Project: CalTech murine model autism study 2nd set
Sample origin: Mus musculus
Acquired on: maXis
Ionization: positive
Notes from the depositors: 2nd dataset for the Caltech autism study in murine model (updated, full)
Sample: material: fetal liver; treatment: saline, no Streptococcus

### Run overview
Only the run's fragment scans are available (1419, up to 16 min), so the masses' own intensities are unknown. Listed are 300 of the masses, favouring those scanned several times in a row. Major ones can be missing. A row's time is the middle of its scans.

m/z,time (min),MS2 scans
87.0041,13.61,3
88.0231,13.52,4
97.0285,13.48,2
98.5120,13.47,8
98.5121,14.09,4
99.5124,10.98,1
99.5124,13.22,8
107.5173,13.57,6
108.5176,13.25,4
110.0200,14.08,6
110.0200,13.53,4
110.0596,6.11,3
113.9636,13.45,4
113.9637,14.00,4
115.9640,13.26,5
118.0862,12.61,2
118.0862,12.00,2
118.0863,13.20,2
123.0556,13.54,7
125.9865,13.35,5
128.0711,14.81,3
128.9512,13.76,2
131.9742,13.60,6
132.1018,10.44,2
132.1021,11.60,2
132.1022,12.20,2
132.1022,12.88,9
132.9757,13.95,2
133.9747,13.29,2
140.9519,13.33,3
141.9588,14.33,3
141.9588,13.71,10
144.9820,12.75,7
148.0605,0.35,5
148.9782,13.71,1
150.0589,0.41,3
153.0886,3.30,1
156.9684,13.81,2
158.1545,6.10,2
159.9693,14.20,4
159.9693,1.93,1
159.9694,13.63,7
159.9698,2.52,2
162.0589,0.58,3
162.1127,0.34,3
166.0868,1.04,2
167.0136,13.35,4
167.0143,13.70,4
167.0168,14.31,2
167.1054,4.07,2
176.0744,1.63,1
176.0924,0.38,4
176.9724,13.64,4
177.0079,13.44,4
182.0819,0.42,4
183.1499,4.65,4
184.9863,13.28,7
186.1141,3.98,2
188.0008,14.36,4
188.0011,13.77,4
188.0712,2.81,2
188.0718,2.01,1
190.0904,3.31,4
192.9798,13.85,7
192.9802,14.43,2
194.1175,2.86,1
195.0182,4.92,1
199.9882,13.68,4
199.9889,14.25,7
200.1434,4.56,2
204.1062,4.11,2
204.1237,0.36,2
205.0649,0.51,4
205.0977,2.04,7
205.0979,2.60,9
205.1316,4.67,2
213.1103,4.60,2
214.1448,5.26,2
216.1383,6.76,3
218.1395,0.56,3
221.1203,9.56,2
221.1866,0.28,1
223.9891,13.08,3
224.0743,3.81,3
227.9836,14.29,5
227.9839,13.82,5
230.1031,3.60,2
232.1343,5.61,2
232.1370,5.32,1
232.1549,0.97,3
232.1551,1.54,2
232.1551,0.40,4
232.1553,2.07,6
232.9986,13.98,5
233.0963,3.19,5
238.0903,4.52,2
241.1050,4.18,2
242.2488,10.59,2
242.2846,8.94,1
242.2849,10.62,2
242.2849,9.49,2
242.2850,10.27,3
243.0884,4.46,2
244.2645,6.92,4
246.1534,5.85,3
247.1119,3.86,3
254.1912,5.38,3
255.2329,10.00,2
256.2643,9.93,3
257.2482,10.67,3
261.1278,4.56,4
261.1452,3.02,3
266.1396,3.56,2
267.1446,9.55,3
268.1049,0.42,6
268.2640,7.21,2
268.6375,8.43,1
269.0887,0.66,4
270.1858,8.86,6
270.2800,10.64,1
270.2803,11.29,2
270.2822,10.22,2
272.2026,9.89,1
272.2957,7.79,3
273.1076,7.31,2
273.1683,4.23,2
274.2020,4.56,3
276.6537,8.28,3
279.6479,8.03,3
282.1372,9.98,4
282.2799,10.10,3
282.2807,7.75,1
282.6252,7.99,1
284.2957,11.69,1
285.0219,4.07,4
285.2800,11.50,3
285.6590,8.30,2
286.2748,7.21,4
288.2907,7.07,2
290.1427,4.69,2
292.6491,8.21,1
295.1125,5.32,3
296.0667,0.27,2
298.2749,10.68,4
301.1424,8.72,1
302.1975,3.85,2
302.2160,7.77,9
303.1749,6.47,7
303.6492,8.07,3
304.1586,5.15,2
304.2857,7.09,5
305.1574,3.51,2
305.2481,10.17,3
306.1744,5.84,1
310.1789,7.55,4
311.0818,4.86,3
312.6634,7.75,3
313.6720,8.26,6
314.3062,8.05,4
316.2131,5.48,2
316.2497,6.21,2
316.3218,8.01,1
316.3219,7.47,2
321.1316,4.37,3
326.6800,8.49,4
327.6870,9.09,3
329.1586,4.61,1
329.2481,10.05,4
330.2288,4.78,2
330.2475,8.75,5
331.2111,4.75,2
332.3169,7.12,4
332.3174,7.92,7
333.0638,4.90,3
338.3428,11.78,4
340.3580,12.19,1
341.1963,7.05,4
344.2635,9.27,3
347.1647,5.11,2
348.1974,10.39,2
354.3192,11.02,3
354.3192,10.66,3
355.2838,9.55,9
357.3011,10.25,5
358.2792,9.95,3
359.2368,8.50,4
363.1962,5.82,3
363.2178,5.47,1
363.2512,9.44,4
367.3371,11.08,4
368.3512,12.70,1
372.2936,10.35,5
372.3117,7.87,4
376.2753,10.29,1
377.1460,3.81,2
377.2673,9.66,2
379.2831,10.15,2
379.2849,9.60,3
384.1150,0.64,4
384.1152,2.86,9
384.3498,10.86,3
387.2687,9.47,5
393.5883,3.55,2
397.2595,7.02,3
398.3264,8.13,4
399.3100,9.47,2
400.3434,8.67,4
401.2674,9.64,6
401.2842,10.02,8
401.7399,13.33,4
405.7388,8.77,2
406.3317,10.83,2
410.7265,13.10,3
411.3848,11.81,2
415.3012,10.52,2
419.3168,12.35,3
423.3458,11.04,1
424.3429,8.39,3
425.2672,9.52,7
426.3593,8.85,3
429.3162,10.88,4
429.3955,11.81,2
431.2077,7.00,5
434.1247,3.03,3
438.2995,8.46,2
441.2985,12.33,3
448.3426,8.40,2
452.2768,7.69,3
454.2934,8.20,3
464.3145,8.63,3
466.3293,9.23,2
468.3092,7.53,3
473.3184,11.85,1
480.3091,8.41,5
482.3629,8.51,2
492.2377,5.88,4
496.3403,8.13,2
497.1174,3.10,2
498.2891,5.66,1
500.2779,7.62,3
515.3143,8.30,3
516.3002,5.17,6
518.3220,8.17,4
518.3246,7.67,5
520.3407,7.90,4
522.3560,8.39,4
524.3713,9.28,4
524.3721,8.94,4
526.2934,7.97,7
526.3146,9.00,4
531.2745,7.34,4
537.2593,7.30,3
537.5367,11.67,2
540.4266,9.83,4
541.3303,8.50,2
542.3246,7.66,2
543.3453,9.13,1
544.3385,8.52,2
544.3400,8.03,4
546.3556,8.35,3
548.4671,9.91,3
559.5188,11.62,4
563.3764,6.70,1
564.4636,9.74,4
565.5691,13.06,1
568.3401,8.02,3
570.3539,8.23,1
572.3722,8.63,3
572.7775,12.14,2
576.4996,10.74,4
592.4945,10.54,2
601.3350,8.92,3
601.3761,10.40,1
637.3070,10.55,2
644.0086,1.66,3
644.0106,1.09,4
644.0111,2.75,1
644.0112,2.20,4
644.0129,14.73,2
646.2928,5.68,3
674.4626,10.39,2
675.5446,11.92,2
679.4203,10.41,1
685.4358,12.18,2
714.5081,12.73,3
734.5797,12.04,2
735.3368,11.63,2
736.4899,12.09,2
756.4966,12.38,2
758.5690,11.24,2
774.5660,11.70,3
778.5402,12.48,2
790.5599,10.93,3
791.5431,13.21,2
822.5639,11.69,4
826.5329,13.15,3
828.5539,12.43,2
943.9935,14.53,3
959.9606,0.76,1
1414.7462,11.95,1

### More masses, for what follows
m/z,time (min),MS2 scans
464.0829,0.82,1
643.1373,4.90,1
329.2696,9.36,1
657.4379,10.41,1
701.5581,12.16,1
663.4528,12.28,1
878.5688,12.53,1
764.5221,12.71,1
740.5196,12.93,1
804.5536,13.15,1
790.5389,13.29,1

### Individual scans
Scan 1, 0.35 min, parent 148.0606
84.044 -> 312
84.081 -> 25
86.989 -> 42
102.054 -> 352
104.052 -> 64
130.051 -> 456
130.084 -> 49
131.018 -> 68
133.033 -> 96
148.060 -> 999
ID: glutamic acid, NC(CCC(=O)O)C(=O)O; C5H9NO4, [M+H]+. No standard was run. Class: Carboxylic acids and derivatives.
Fragment ions: 84.044 C4H6NO+ (loss of CH2O2 + H2O) | 102.054 C4H8NO2+ (loss of CH2O2) | 130.051 C5H8NO3+ (loss of H2O) | 148.060 C5H10NO4+ precursor
Structure candidates for C5H9NO4 [M+H]+, most likely first: glutamic acid, NC(CCC(=O)O)C(=O)O (94%) | something else (6%)

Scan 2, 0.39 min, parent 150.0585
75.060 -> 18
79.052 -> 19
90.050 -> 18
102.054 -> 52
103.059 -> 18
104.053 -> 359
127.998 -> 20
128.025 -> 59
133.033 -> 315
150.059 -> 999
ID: [M+H]+ of C5H11NO2S, probably Methionine, CSCCC(N)C(=O)O. Class: Carboxylic acids and derivatives.
Fragment ions: 102.054 C4H8NO2+ (loss of CH4S) | 104.053 C4H10NS+ (loss of CH2O2) | 133.033 C5H9O2S+ (loss of NH3) | 150.059 C5H12NO2S+ precursor
Structure candidates for C5H11NO2S [M+H]+, most likely first: Methionine, CSCCC(N)C(=O)O (89%) | something else (11%)

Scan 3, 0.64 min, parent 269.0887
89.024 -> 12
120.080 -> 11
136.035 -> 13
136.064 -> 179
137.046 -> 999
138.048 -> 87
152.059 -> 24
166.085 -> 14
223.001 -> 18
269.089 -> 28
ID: Inosine, O=c1nc[nH]c2c1ncn2C1OC(CO)C(O)C1O; C10H12N4O5, [M+H]+. No standard was run. Class: Purine nucleosides.
Fragment ions: 136.064 C7H8N2O+• | 137.046 C5H5N4O+ | 269.089 C10H13N4O5+ precursor
Structure candidates for C10H12N4O5 [M+H]+, most likely first: Inosine, O=c1nc[nH]c2c1ncn2C1OC(CO)C(O)C1O (91%) | something else (9%)

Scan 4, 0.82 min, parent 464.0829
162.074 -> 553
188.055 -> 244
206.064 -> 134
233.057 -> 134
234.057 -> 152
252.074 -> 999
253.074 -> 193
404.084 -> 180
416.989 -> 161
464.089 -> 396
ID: C14H18N5O11P, [M+H]+: 2-[[9-[(2S,3S,4R,5R)-3,4-dihydroxy-5-(phosphonooxymethyl)oxolan-2-yl]purin-6-yl]amino]butanedioic acid or an isomer (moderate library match). O=C(O)CC(Nc1ncnc2c1ncn2C1OC(COP(=O)(O)O)C(O)C1O)C(=O)O

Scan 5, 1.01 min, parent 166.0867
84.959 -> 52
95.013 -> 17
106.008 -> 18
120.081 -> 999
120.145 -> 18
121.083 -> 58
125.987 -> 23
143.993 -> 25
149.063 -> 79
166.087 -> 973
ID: Phenylalanine, NC(Cc1ccccc1)C(=O)O; C9H11NO2, [M+H]+. No standard was run. This scan alone may not settle the call.
Fragment ions: 120.081 C8H10N+ phenylalanine immonium | 166.087 C9H12NO2+ precursor
Structure candidates for C9H11NO2 [M+H]+, most likely first: Phenylalanine, NC(Cc1ccccc1)C(=O)O (90%) | something else (10%)

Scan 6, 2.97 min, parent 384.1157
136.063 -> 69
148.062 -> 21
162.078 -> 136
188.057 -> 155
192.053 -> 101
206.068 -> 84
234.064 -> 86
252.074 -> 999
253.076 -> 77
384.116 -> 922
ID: Level 2: S-N6-succinyladenosine | C14H17N5O8 | [M+H]+ | O=C(O)CC(Nc1ncnc2c1ncn2C1OC(CO)C(O)C1O)C(=O)O.
Fragment ions: 136.063 C5H6N5+ protonated adenine | 148.062 C6H6N5+ | 162.078 C7H8N5+ | 188.057 C8H6N5O+ | 192.053 C7H6N5O2+ | 252.074 C9H10N5O4+ | 384.116 C14H18N5O8+ precursor

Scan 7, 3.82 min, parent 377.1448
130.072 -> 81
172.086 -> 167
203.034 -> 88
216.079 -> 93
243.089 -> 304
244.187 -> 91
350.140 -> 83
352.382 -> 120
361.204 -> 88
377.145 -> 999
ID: [M+H]+ of C17H20N4O6; best candidate, uncertain: Riboflavin, Cc1cc2nc3c(=O)[nH]c(=O)nc-3n(CC(O)C(O)C(O)CO)c2cc1C.

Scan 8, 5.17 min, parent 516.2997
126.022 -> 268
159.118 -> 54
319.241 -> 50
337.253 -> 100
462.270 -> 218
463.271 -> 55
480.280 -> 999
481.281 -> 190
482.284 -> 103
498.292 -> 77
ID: Formula C26H45NO7S, ion [M+H]+. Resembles taurohyocholic acid (CC(CCC(=O)NCCS(=O)(=O)O)C1CCC2C3C(O)C(O)C4CC(O)CCC4(C)C3CCC12C) but not peak for peak; possibly an isomer.
Fragment ions: 126.022 C2H8NO3S+ | 319.241 C24H31+ | 337.253 C24H33O+ | 462.270 C26H40NO4S+ (loss of 3 H2O) | 480.280 C26H42NO5S+ (loss of 2 H2O) | 498.292 C26H44NO6S+ (loss of H2O)

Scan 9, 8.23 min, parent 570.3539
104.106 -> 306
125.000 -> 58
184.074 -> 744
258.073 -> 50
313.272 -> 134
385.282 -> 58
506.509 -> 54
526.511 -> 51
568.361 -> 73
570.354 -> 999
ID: Level 3: LPC 22:5 | C30H52NO7P | [M+H]+.
Fragment ions: 104.106 C5H14NO+ | 125.000 C2H6O4P+ | 184.074 C5H15NO4P+ | 258.073 C7H17NO7P+ | 570.354 C30H53NO7P+ precursor

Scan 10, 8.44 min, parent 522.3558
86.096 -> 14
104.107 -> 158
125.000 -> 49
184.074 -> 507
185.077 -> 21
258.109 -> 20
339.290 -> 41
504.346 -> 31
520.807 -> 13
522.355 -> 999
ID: lysophosphatidylcholine; LPC 18:1; C26H52NO7P; [M+H]+.
Fragment ions: 104.107 C5H14NO+ | 125.000 C2H6O4P+ | 184.074 C5H15NO4P+ | 339.290 C21H39O3+ | 504.346 C26H51NO6P+ (loss of H2O) | 522.355 C26H53NO7P+ precursor

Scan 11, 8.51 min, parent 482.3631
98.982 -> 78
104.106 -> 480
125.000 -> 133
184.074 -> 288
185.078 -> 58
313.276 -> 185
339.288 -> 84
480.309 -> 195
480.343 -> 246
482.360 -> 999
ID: Tentatively the lipid LPC O-16:0 (C24H52NO6P, [M+H]+). This scan alone may not settle the call.
Fragment ions: 104.106 C5H14NO+ | 125.000 C2H6O4P+ | 184.074 C5H15NO4P+ | 339.288 C21H39O3+ | 482.360 C24H53NO6P+ precursor

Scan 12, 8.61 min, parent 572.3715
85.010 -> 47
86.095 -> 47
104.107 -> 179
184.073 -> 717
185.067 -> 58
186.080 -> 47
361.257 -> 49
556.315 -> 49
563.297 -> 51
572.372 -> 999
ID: Lipid: LPC 22:4 (C30H54NO7P, [M+H]+).
Fragment ions: 86.095 C5H12N+ | 104.107 C5H14NO+ | 184.073 C5H15NO4P+ | 572.372 C30H55NO7P+ precursor

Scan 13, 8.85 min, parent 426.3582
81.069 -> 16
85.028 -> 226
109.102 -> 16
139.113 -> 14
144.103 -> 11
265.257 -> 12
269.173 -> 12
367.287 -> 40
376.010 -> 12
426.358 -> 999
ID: Fragments are those of a acylcarnitine. Mass fits CAR 18:1, C25H47NO4, as [M+H]+.
Fragment ions: 81.069 C6H9+ | 85.028 C4H5O2+ | 109.102 C8H13+ | 139.113 C9H15O+ | 144.103 C7H14NO2+ | 269.173 C15H25O4+ | 367.287 C22H39O4+ (loss of C3H9N) | 426.358 C25H48NO4+ precursor

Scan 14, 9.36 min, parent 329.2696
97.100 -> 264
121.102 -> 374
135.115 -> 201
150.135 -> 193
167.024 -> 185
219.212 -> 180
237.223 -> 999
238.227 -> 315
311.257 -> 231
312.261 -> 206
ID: Tentatively the lipid MG 16:1 (C19H36O4, [M+H]+).

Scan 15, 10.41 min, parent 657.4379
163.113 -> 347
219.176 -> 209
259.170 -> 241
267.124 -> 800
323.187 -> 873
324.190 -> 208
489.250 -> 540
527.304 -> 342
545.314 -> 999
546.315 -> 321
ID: Tentatively CC(C)(C)c1cc(CCC(=O)OCC(CO)(CO)COC(=O)CCc2cc(C(C)(C)C)c(O)c(C(C)(C)C)c2)cc(C(C)(C)C)c1O or a related isomer (C39H60O8, [M+H]+). Class: Benzene and substituted derivatives.
Fragment ions: 163.113 C11H15O+ | 219.176 C15H23O+ | 259.170 C17H23O2+ | 267.124 C14H19O5+ | 323.187 C18H27O5+ | 489.250 C27H37O8+ | 527.304 C31H43O7+ | 545.314 C31H45O8+
Structure candidates for C39H60O8 [M+H]+, most likely first: CC(C)(C)c1cc(CCC(=O)OCC(CO)(CO)COC(=O)CCc2cc(C(C)(C)C)c(O)c(C(C)(C)C)c2)cc(C(C)(C)C)c1O (36%) | CC(C)(C)c1cc(CCC(=O)OCC(C)(COC(=O)CCc2cc(C(C)(C)C)c(O)c(C(C)(C)C)c2)C(O)O)cc(C(C)(C)C)c1O (4%) | something else (60%)

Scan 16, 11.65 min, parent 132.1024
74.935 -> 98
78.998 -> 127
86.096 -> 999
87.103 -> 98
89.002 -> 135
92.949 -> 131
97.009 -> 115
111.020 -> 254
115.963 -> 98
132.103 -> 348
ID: Tentatively Leucine, CC(C)CC(N)C(=O)O or a related isomer (C6H13NO2, [M+H]+). Class: Carboxylic acids and derivatives. This scan alone may not settle the call.
Fragment ions: 86.096 C5H12N+ (loss of CH2O2) | 132.103 C6H14NO2+ precursor

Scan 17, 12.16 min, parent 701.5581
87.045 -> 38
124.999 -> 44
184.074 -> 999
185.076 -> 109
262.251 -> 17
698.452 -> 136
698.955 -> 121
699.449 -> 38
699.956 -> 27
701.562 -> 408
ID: Level 3: SM 34:2;O2 | C39H77N2O6P | [M+H]+.
Fragment ions: 124.999 C4HN2O3+ | 184.074 C5H15NO4P+ | 701.562 C39H78N2O6P+ precursor

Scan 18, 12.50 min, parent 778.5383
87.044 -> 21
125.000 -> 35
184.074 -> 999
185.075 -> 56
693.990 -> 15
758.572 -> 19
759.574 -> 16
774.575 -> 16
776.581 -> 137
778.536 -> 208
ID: [M+H]+ of PC 36:6, C44H76NO8P (rule-based lipid annotation). Sum composition; the individual chains are not resolved.
Fragment ions: 184.074 C5H15NO4P+ | 778.536 C44H77NO8P+ precursor

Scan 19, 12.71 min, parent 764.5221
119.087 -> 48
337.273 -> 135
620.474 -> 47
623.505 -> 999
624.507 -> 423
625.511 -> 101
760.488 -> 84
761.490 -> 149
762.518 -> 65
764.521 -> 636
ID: Fragments are those of a phosphatidylethanolamine. Mass fits PE 38:6, C43H74NO8P, as [M+H]+. Only the total of carbons and double bonds is known.
Fragment ions: 119.087 C9H11+ | 337.273 C21H37O3+ | 623.505 C41H67O4+ | 764.521 C43H75NO8P+ precursor

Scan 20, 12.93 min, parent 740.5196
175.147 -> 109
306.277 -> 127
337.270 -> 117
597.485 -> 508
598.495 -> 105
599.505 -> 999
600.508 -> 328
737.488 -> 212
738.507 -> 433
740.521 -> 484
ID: [M+H]+ of PE 36:4, C41H74NO8P (rule-based lipid annotation).
Fragment ions: 175.147 C13H19+ | 598.495 C35H69NO4P+ | 599.505 C39H67O4+ | 740.521 C41H75NO8P+ precursor

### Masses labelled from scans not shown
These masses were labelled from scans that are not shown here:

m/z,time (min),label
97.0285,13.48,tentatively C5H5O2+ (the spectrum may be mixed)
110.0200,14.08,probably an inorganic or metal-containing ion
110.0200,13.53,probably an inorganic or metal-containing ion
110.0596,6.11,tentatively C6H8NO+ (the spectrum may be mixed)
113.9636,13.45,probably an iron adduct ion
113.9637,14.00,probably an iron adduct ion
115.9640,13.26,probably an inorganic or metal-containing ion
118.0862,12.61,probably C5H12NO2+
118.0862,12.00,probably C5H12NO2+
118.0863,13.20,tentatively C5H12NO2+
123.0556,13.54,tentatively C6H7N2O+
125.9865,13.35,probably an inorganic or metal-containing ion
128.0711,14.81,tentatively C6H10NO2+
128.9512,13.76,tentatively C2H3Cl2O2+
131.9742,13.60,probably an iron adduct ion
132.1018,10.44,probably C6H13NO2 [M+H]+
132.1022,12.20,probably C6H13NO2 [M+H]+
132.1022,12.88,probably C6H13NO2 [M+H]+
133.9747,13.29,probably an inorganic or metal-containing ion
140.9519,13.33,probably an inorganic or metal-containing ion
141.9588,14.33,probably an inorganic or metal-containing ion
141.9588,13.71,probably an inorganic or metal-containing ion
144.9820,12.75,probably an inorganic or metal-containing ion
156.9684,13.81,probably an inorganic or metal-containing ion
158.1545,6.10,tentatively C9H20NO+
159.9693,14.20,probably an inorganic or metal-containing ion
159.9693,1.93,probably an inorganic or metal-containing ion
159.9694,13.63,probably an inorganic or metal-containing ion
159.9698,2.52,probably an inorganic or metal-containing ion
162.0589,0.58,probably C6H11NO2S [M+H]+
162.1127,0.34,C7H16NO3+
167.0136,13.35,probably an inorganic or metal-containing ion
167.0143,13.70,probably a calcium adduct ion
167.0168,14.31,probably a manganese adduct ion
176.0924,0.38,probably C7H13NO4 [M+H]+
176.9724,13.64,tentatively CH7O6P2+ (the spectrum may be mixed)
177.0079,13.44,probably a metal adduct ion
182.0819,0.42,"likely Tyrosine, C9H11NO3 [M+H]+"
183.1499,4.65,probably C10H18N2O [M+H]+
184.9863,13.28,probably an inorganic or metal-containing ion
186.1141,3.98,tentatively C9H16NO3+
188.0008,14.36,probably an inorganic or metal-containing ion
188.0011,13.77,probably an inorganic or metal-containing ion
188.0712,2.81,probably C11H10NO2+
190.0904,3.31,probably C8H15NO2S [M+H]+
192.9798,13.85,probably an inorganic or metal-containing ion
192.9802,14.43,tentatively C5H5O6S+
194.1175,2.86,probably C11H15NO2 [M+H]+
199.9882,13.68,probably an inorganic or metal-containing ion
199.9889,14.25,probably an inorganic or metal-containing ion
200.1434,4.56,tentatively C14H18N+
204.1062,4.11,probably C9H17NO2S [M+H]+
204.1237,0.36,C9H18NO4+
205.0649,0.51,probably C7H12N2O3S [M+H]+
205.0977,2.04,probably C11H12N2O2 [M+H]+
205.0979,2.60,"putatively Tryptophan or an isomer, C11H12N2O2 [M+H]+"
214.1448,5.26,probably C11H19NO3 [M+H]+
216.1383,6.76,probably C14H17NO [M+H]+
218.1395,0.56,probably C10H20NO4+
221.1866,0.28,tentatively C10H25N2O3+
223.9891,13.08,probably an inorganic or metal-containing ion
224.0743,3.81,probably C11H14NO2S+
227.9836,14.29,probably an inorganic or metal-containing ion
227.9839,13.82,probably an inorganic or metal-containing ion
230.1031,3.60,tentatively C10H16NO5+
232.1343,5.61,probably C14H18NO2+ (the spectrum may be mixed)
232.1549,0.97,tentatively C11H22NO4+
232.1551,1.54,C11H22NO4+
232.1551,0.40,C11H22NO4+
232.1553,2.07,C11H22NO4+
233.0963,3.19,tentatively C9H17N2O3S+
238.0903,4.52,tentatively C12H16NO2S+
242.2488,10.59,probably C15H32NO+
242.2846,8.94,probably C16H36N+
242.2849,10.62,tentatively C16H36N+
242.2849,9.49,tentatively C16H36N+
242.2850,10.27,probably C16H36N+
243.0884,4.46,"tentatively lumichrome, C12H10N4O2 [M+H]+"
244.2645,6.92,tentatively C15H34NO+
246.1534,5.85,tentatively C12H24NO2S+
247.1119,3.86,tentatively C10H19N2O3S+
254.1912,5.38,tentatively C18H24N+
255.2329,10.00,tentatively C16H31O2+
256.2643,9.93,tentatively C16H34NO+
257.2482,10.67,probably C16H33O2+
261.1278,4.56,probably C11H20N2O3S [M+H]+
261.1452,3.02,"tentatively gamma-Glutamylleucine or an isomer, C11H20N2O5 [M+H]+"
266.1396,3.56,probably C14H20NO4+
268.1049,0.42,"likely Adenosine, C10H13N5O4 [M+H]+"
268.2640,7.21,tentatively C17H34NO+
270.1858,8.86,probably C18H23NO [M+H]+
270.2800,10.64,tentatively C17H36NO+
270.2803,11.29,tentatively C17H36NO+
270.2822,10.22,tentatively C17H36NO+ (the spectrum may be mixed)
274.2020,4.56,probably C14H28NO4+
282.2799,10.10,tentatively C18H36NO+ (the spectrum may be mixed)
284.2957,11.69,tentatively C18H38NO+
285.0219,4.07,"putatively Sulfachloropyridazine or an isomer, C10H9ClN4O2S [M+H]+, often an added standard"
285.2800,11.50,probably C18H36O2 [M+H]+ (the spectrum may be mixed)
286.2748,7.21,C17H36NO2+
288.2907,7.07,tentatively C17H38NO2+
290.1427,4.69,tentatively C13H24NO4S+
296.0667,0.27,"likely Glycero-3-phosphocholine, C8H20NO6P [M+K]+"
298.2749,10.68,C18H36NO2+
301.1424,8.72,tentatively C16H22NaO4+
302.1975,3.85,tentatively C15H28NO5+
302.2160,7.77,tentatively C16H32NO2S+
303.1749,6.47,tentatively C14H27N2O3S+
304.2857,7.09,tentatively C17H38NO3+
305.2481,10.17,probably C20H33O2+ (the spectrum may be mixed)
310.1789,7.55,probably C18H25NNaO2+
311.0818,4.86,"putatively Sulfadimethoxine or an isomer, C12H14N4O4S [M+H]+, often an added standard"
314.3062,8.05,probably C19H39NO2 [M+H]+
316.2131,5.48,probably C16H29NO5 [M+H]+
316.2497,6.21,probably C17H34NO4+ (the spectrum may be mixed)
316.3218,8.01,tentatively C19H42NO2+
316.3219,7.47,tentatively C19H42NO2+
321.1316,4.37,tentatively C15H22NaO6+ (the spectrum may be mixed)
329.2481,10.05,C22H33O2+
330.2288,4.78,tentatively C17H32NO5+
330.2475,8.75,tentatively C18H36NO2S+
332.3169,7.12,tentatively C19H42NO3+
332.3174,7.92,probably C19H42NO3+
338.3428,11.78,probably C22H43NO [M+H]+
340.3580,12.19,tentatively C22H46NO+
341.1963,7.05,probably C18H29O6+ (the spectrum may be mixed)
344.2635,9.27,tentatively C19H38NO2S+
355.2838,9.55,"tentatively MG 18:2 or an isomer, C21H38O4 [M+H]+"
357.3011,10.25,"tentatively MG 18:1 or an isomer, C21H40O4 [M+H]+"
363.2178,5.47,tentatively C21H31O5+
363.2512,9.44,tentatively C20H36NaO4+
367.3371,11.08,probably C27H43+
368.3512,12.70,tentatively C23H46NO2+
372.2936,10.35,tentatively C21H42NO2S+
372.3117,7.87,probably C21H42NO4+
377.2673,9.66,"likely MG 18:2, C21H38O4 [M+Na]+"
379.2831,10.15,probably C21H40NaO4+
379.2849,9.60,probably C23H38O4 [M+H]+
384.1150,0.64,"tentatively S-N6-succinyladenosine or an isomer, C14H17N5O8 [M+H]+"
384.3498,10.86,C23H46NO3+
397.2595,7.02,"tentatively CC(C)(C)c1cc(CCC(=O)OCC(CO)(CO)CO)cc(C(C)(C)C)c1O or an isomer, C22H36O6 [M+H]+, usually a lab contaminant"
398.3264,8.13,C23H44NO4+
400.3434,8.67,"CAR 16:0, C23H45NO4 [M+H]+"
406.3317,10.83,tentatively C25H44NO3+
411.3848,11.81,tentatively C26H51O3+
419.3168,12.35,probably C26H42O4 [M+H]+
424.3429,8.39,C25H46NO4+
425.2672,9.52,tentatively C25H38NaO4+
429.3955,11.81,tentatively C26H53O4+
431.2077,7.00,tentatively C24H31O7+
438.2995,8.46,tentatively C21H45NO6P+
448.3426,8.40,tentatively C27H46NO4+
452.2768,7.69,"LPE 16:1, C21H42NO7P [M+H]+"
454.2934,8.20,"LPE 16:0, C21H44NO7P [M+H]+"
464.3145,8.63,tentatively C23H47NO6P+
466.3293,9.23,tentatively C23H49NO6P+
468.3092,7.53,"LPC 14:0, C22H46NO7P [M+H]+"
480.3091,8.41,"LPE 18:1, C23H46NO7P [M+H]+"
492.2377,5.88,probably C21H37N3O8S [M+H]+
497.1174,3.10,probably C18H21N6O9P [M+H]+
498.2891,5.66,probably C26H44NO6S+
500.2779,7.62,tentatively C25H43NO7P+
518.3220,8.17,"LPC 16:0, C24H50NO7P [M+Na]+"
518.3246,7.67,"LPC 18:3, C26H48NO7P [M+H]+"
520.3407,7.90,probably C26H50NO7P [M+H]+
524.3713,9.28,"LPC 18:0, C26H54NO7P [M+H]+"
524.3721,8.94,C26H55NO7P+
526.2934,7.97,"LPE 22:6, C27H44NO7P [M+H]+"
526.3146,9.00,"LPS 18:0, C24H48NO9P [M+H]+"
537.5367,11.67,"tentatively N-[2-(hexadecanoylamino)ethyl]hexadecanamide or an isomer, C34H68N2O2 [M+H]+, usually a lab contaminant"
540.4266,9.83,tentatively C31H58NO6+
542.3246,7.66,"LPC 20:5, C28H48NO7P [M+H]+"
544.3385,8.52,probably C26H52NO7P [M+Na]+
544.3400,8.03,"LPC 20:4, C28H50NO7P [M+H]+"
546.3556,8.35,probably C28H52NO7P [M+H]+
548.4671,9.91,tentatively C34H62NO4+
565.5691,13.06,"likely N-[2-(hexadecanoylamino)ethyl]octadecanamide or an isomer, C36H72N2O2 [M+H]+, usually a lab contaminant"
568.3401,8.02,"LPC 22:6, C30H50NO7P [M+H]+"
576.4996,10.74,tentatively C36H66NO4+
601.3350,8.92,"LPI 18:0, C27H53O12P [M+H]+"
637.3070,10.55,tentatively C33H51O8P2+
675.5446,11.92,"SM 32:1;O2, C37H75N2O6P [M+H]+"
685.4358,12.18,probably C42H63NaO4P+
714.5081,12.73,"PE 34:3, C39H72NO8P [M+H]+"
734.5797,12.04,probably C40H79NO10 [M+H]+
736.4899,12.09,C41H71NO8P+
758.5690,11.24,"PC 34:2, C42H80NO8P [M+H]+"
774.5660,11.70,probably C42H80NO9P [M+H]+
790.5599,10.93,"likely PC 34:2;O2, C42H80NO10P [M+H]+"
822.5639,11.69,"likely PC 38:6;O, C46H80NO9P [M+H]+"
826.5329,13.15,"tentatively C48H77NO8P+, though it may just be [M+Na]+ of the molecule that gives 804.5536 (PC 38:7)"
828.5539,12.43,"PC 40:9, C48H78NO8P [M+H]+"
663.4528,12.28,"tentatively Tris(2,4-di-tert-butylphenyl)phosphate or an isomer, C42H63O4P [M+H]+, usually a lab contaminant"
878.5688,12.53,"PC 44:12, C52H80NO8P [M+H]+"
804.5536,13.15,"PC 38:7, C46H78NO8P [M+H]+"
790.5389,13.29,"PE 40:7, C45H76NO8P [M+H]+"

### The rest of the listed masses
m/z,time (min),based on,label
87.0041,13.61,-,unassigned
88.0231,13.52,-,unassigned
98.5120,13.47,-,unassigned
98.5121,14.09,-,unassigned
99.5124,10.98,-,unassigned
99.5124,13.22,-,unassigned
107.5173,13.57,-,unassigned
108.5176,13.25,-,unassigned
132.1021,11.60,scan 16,"tentatively Leucine or an isomer, C6H13NO2 [M+H]+"
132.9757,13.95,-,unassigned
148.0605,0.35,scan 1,"glutamic acid, C5H9NO4 [M+H]+"
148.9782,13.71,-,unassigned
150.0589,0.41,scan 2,"likely Methionine, C5H11NO2S [M+H]+"
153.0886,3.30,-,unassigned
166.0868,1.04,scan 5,"likely Phenylalanine, C9H11NO2 [M+H]+"
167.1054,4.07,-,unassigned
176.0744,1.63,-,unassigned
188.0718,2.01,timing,probably [M+H-NH3]+ of the molecule that gives 205.0977 (C11H12N2O2)
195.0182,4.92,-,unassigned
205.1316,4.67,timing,probably [M+Na]+ of the molecule that gives 183.1499 (C10H18N2O)
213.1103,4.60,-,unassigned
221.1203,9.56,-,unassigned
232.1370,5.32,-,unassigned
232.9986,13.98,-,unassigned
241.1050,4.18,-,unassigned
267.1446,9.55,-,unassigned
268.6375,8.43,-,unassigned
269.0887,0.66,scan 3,"Inosine, C10H12N4O5 [M+H]+"
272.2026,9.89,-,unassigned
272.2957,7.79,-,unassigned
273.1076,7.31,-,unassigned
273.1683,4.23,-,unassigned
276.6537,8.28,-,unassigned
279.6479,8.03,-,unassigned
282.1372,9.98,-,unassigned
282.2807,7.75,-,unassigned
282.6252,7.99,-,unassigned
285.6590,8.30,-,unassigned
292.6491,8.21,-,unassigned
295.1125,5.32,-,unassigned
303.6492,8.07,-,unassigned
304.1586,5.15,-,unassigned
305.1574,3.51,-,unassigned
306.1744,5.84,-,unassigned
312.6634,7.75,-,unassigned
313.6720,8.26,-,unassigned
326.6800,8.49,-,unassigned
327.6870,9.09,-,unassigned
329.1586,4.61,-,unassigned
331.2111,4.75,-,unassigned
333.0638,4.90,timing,"probably [M+Na]+ of the molecule that gives 311.0818 (putatively Sulfadimethoxine or an isomer), often an added standard"
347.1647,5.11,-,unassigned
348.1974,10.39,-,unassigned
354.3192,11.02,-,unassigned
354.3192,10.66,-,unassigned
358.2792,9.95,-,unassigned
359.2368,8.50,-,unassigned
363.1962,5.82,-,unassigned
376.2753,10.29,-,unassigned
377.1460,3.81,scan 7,"tentatively Riboflavin, C17H20N4O6 [M+H]+"
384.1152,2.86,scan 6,"putatively S-N6-succinyladenosine, C14H17N5O8 [M+H]+"
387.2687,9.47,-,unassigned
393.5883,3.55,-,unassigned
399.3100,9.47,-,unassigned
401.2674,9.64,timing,probably [M+Na]+ of the molecule that gives 379.2849 (C23H38O4)
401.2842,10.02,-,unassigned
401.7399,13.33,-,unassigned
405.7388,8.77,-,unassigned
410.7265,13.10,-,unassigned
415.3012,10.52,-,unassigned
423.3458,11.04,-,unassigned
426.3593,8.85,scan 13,"CAR 18:1, C25H47NO4 [M+H]+"
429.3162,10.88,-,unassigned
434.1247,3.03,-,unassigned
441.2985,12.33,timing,probably [M+Na]+ of the molecule that gives 419.3168 (C26H42O4)
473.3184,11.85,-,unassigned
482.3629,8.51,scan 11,"tentatively LPC O-16:0, C24H52NO6P [M+H]+"
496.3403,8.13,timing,probably [M+H]+ of the molecule that gives 518.3220 (LPC 16:0)
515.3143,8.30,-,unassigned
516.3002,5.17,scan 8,"tentatively taurohyocholic acid or an isomer, C26H45NO7S [M+H]+"
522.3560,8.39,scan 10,"LPC 18:1, C26H52NO7P [M+H]+"
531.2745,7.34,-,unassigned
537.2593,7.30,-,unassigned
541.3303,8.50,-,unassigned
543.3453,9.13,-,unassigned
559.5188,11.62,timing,"probably [M+Na]+ of the molecule that gives 537.5367 (tentatively N-[2-(hexadecanoylamino)ethyl]hexadecanamide or an isomer), usually a lab contaminant"
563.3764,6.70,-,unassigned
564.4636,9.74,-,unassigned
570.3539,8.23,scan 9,"LPC 22:5, C30H52NO7P [M+H]+"
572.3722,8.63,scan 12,"LPC 22:4, C30H54NO7P [M+H]+"
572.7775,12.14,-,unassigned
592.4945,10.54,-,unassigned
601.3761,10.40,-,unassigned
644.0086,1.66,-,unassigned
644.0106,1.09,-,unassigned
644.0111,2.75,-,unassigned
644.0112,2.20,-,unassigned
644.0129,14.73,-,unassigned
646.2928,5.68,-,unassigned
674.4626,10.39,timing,"probably [M+NH4]+ of the molecule that gives 657.4379 (C39H60O8), usually a lab contaminant"
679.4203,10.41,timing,"probably [M+Na]+ of the molecule that gives 657.4379 (C39H60O8), usually a lab contaminant"
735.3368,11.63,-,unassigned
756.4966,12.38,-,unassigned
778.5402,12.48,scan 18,"PC 36:6, C44H76NO8P [M+H]+"
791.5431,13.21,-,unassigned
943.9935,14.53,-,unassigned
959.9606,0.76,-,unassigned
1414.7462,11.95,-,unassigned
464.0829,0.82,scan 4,"tentatively 2-[[9-[(2S,3S,4R,5R)-3,4-dihydroxy-5-(phosphonooxymethyl)oxolan-2-yl]purin-6-yl]amino]butanedioic acid or an isomer, C14H18N5O11P [M+H]+"
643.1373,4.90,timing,"probably [2M+Na]+ of the molecule that gives 311.0818 (putatively Sulfadimethoxine or an isomer), often an added standard"
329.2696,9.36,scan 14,"tentatively MG 16:1, C19H36O4 [M+H]+"
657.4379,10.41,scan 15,"tentatively CC(C)(C)c1cc(CCC(=O)OCC(CO)(CO)COC(=O)CCc2cc(C(C)(C)C)c(O)c(C(C)(C)C)c2)cc(C(C)(C)C)c1O or an isomer, C39H60O8 [M+H]+, usually a lab contaminant"
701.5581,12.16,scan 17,"SM 34:2;O2, C39H77N2O6P [M+H]+"
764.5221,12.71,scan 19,"PE 38:6, C43H74NO8P [M+H]+"
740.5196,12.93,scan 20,"PE 36:4, C41H74NO8P [M+H]+"

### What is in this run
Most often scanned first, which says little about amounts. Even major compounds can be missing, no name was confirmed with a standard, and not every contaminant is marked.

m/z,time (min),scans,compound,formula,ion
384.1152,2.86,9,putatively S-N6-succinyladenosine,C14H17N5O8,[M+H]+
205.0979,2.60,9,putatively Tryptophan or an isomer,C11H12N2O2,[M+H]+
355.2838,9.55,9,tentatively MG 18:2 or an isomer,C21H38O4,[M+H]+
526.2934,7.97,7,LPE 22:6,C27H44NO7P,[M+H]+
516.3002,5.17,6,tentatively taurohyocholic acid or an isomer,C26H45NO7S,[M+H]+
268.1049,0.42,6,likely Adenosine,C10H13N5O4,[M+H]+
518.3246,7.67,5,LPC 18:3,C26H48NO7P,[M+H]+
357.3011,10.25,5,tentatively MG 18:1 or an isomer,C21H40O4,[M+H]+
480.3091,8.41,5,LPE 18:1,C23H46NO7P,[M+H]+
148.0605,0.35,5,glutamic acid,C5H9NO4,[M+H]+
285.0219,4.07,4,"putatively Sulfachloropyridazine or an isomer, often an added standard",C10H9ClN4O2S,[M+H]+
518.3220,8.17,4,LPC 16:0,C24H50NO7P,[M+Na]+
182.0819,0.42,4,likely Tyrosine,C9H11NO3,[M+H]+
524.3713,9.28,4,LPC 18:0,C26H54NO7P,[M+H]+
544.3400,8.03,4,LPC 20:4,C28H50NO7P,[M+H]+
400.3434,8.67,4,CAR 16:0,C23H45NO4,[M+H]+
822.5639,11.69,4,likely PC 38:6;O,C46H80NO9P,[M+H]+
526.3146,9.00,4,LPS 18:0,C24H48NO9P,[M+H]+
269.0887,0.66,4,Inosine,C10H12N4O5,[M+H]+
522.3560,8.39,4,LPC 18:1,C26H52NO7P,[M+H]+
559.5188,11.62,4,"tentatively N-[2-(hexadecanoylamino)ethyl]hexadecanamide or an isomer, usually a lab contaminant",C34H68N2O2,probably [M+Na]+
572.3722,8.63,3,LPC 22:4,C30H54NO7P,[M+H]+
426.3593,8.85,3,CAR 18:1,C25H47NO4,[M+H]+
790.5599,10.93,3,likely PC 34:2;O2,C42H80NO10P,[M+H]+
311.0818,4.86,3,"putatively Sulfadimethoxine or an isomer, often an added standard",C12H14N4O4S,[M+H]+
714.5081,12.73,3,PE 34:3,C39H72NO8P,[M+H]+
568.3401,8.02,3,LPC 22:6,C30H50NO7P,[M+H]+
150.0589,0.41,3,likely Methionine,C5H11NO2S,[M+H]+
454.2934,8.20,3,LPE 16:0,C21H44NO7P,[M+H]+
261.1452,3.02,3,tentatively gamma-Glutamylleucine or an isomer,C11H20N2O5,[M+H]+
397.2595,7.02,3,"tentatively CC(C)(C)c1cc(CCC(=O)OCC(CO)(CO)CO)cc(C(C)(C)C)c1O or an isomer, usually a lab contaminant",C22H36O6,[M+H]+
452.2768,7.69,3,LPE 16:1,C21H42NO7P,[M+H]+
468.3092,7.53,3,LPC 14:0,C22H46NO7P,[M+H]+
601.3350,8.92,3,LPI 18:0,C27H53O12P,[M+H]+
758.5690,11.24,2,PC 34:2,C42H80NO8P,[M+H]+
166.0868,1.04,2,likely Phenylalanine,C9H11NO2,[M+H]+
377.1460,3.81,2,tentatively Riboflavin,C17H20N4O6,[M+H]+
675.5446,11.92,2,SM 32:1;O2,C37H75N2O6P,[M+H]+
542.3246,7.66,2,LPC 20:5,C28H48NO7P,[M+H]+
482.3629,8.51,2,tentatively LPC O-16:0,C24H52NO6P,[M+H]+
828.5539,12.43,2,PC 40:9,C48H78NO8P,[M+H]+
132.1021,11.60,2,tentatively Leucine or an isomer,C6H13NO2,[M+H]+
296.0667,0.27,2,likely Glycero-3-phosphocholine,C8H20NO6P,[M+K]+
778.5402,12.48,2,PC 36:6,C44H76NO8P,[M+H]+
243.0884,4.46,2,tentatively lumichrome,C12H10N4O2,[M+H]+
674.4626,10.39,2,"tentatively CC(C)(C)c1cc(CCC(=O)OCC(CO)(CO)COC(=O)CCc2cc(C(C)(C)C)c(O)c(C(C)(C)C)c2)cc(C(C)(C)C)c1O or an isomer, usually a lab contaminant",C39H60O8,probably [M+NH4]+
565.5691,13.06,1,"likely N-[2-(hexadecanoylamino)ethyl]octadecanamide or an isomer, usually a lab contaminant",C36H72N2O2,[M+H]+
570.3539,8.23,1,LPC 22:5,C30H52NO7P,[M+H]+
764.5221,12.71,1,PE 38:6,C43H74NO8P,[M+H]+
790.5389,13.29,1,PE 40:7,C45H76NO8P,[M+H]+
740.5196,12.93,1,PE 36:4,C41H74NO8P,[M+H]+
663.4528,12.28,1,"tentatively Tris(2,4-di-tert-butylphenyl)phosphate or an isomer, usually a lab contaminant",C42H63O4P,[M+H]+
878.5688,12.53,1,PC 44:12,C52H80NO8P,[M+H]+
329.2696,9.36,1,tentatively MG 16:1,C19H36O4,[M+H]+
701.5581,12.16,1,SM 34:2;O2,C39H77N2O6P,[M+H]+
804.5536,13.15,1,PC 38:7,C46H78NO8P,[M+H]+
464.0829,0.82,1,"tentatively 2-[[9-[(2S,3S,4R,5R)-3,4-dihydroxy-5-(phosphonooxymethyl)oxolan-2-yl]purin-6-yl]amino]butanedioic acid or an isomer",C14H18N5O11P,[M+H]+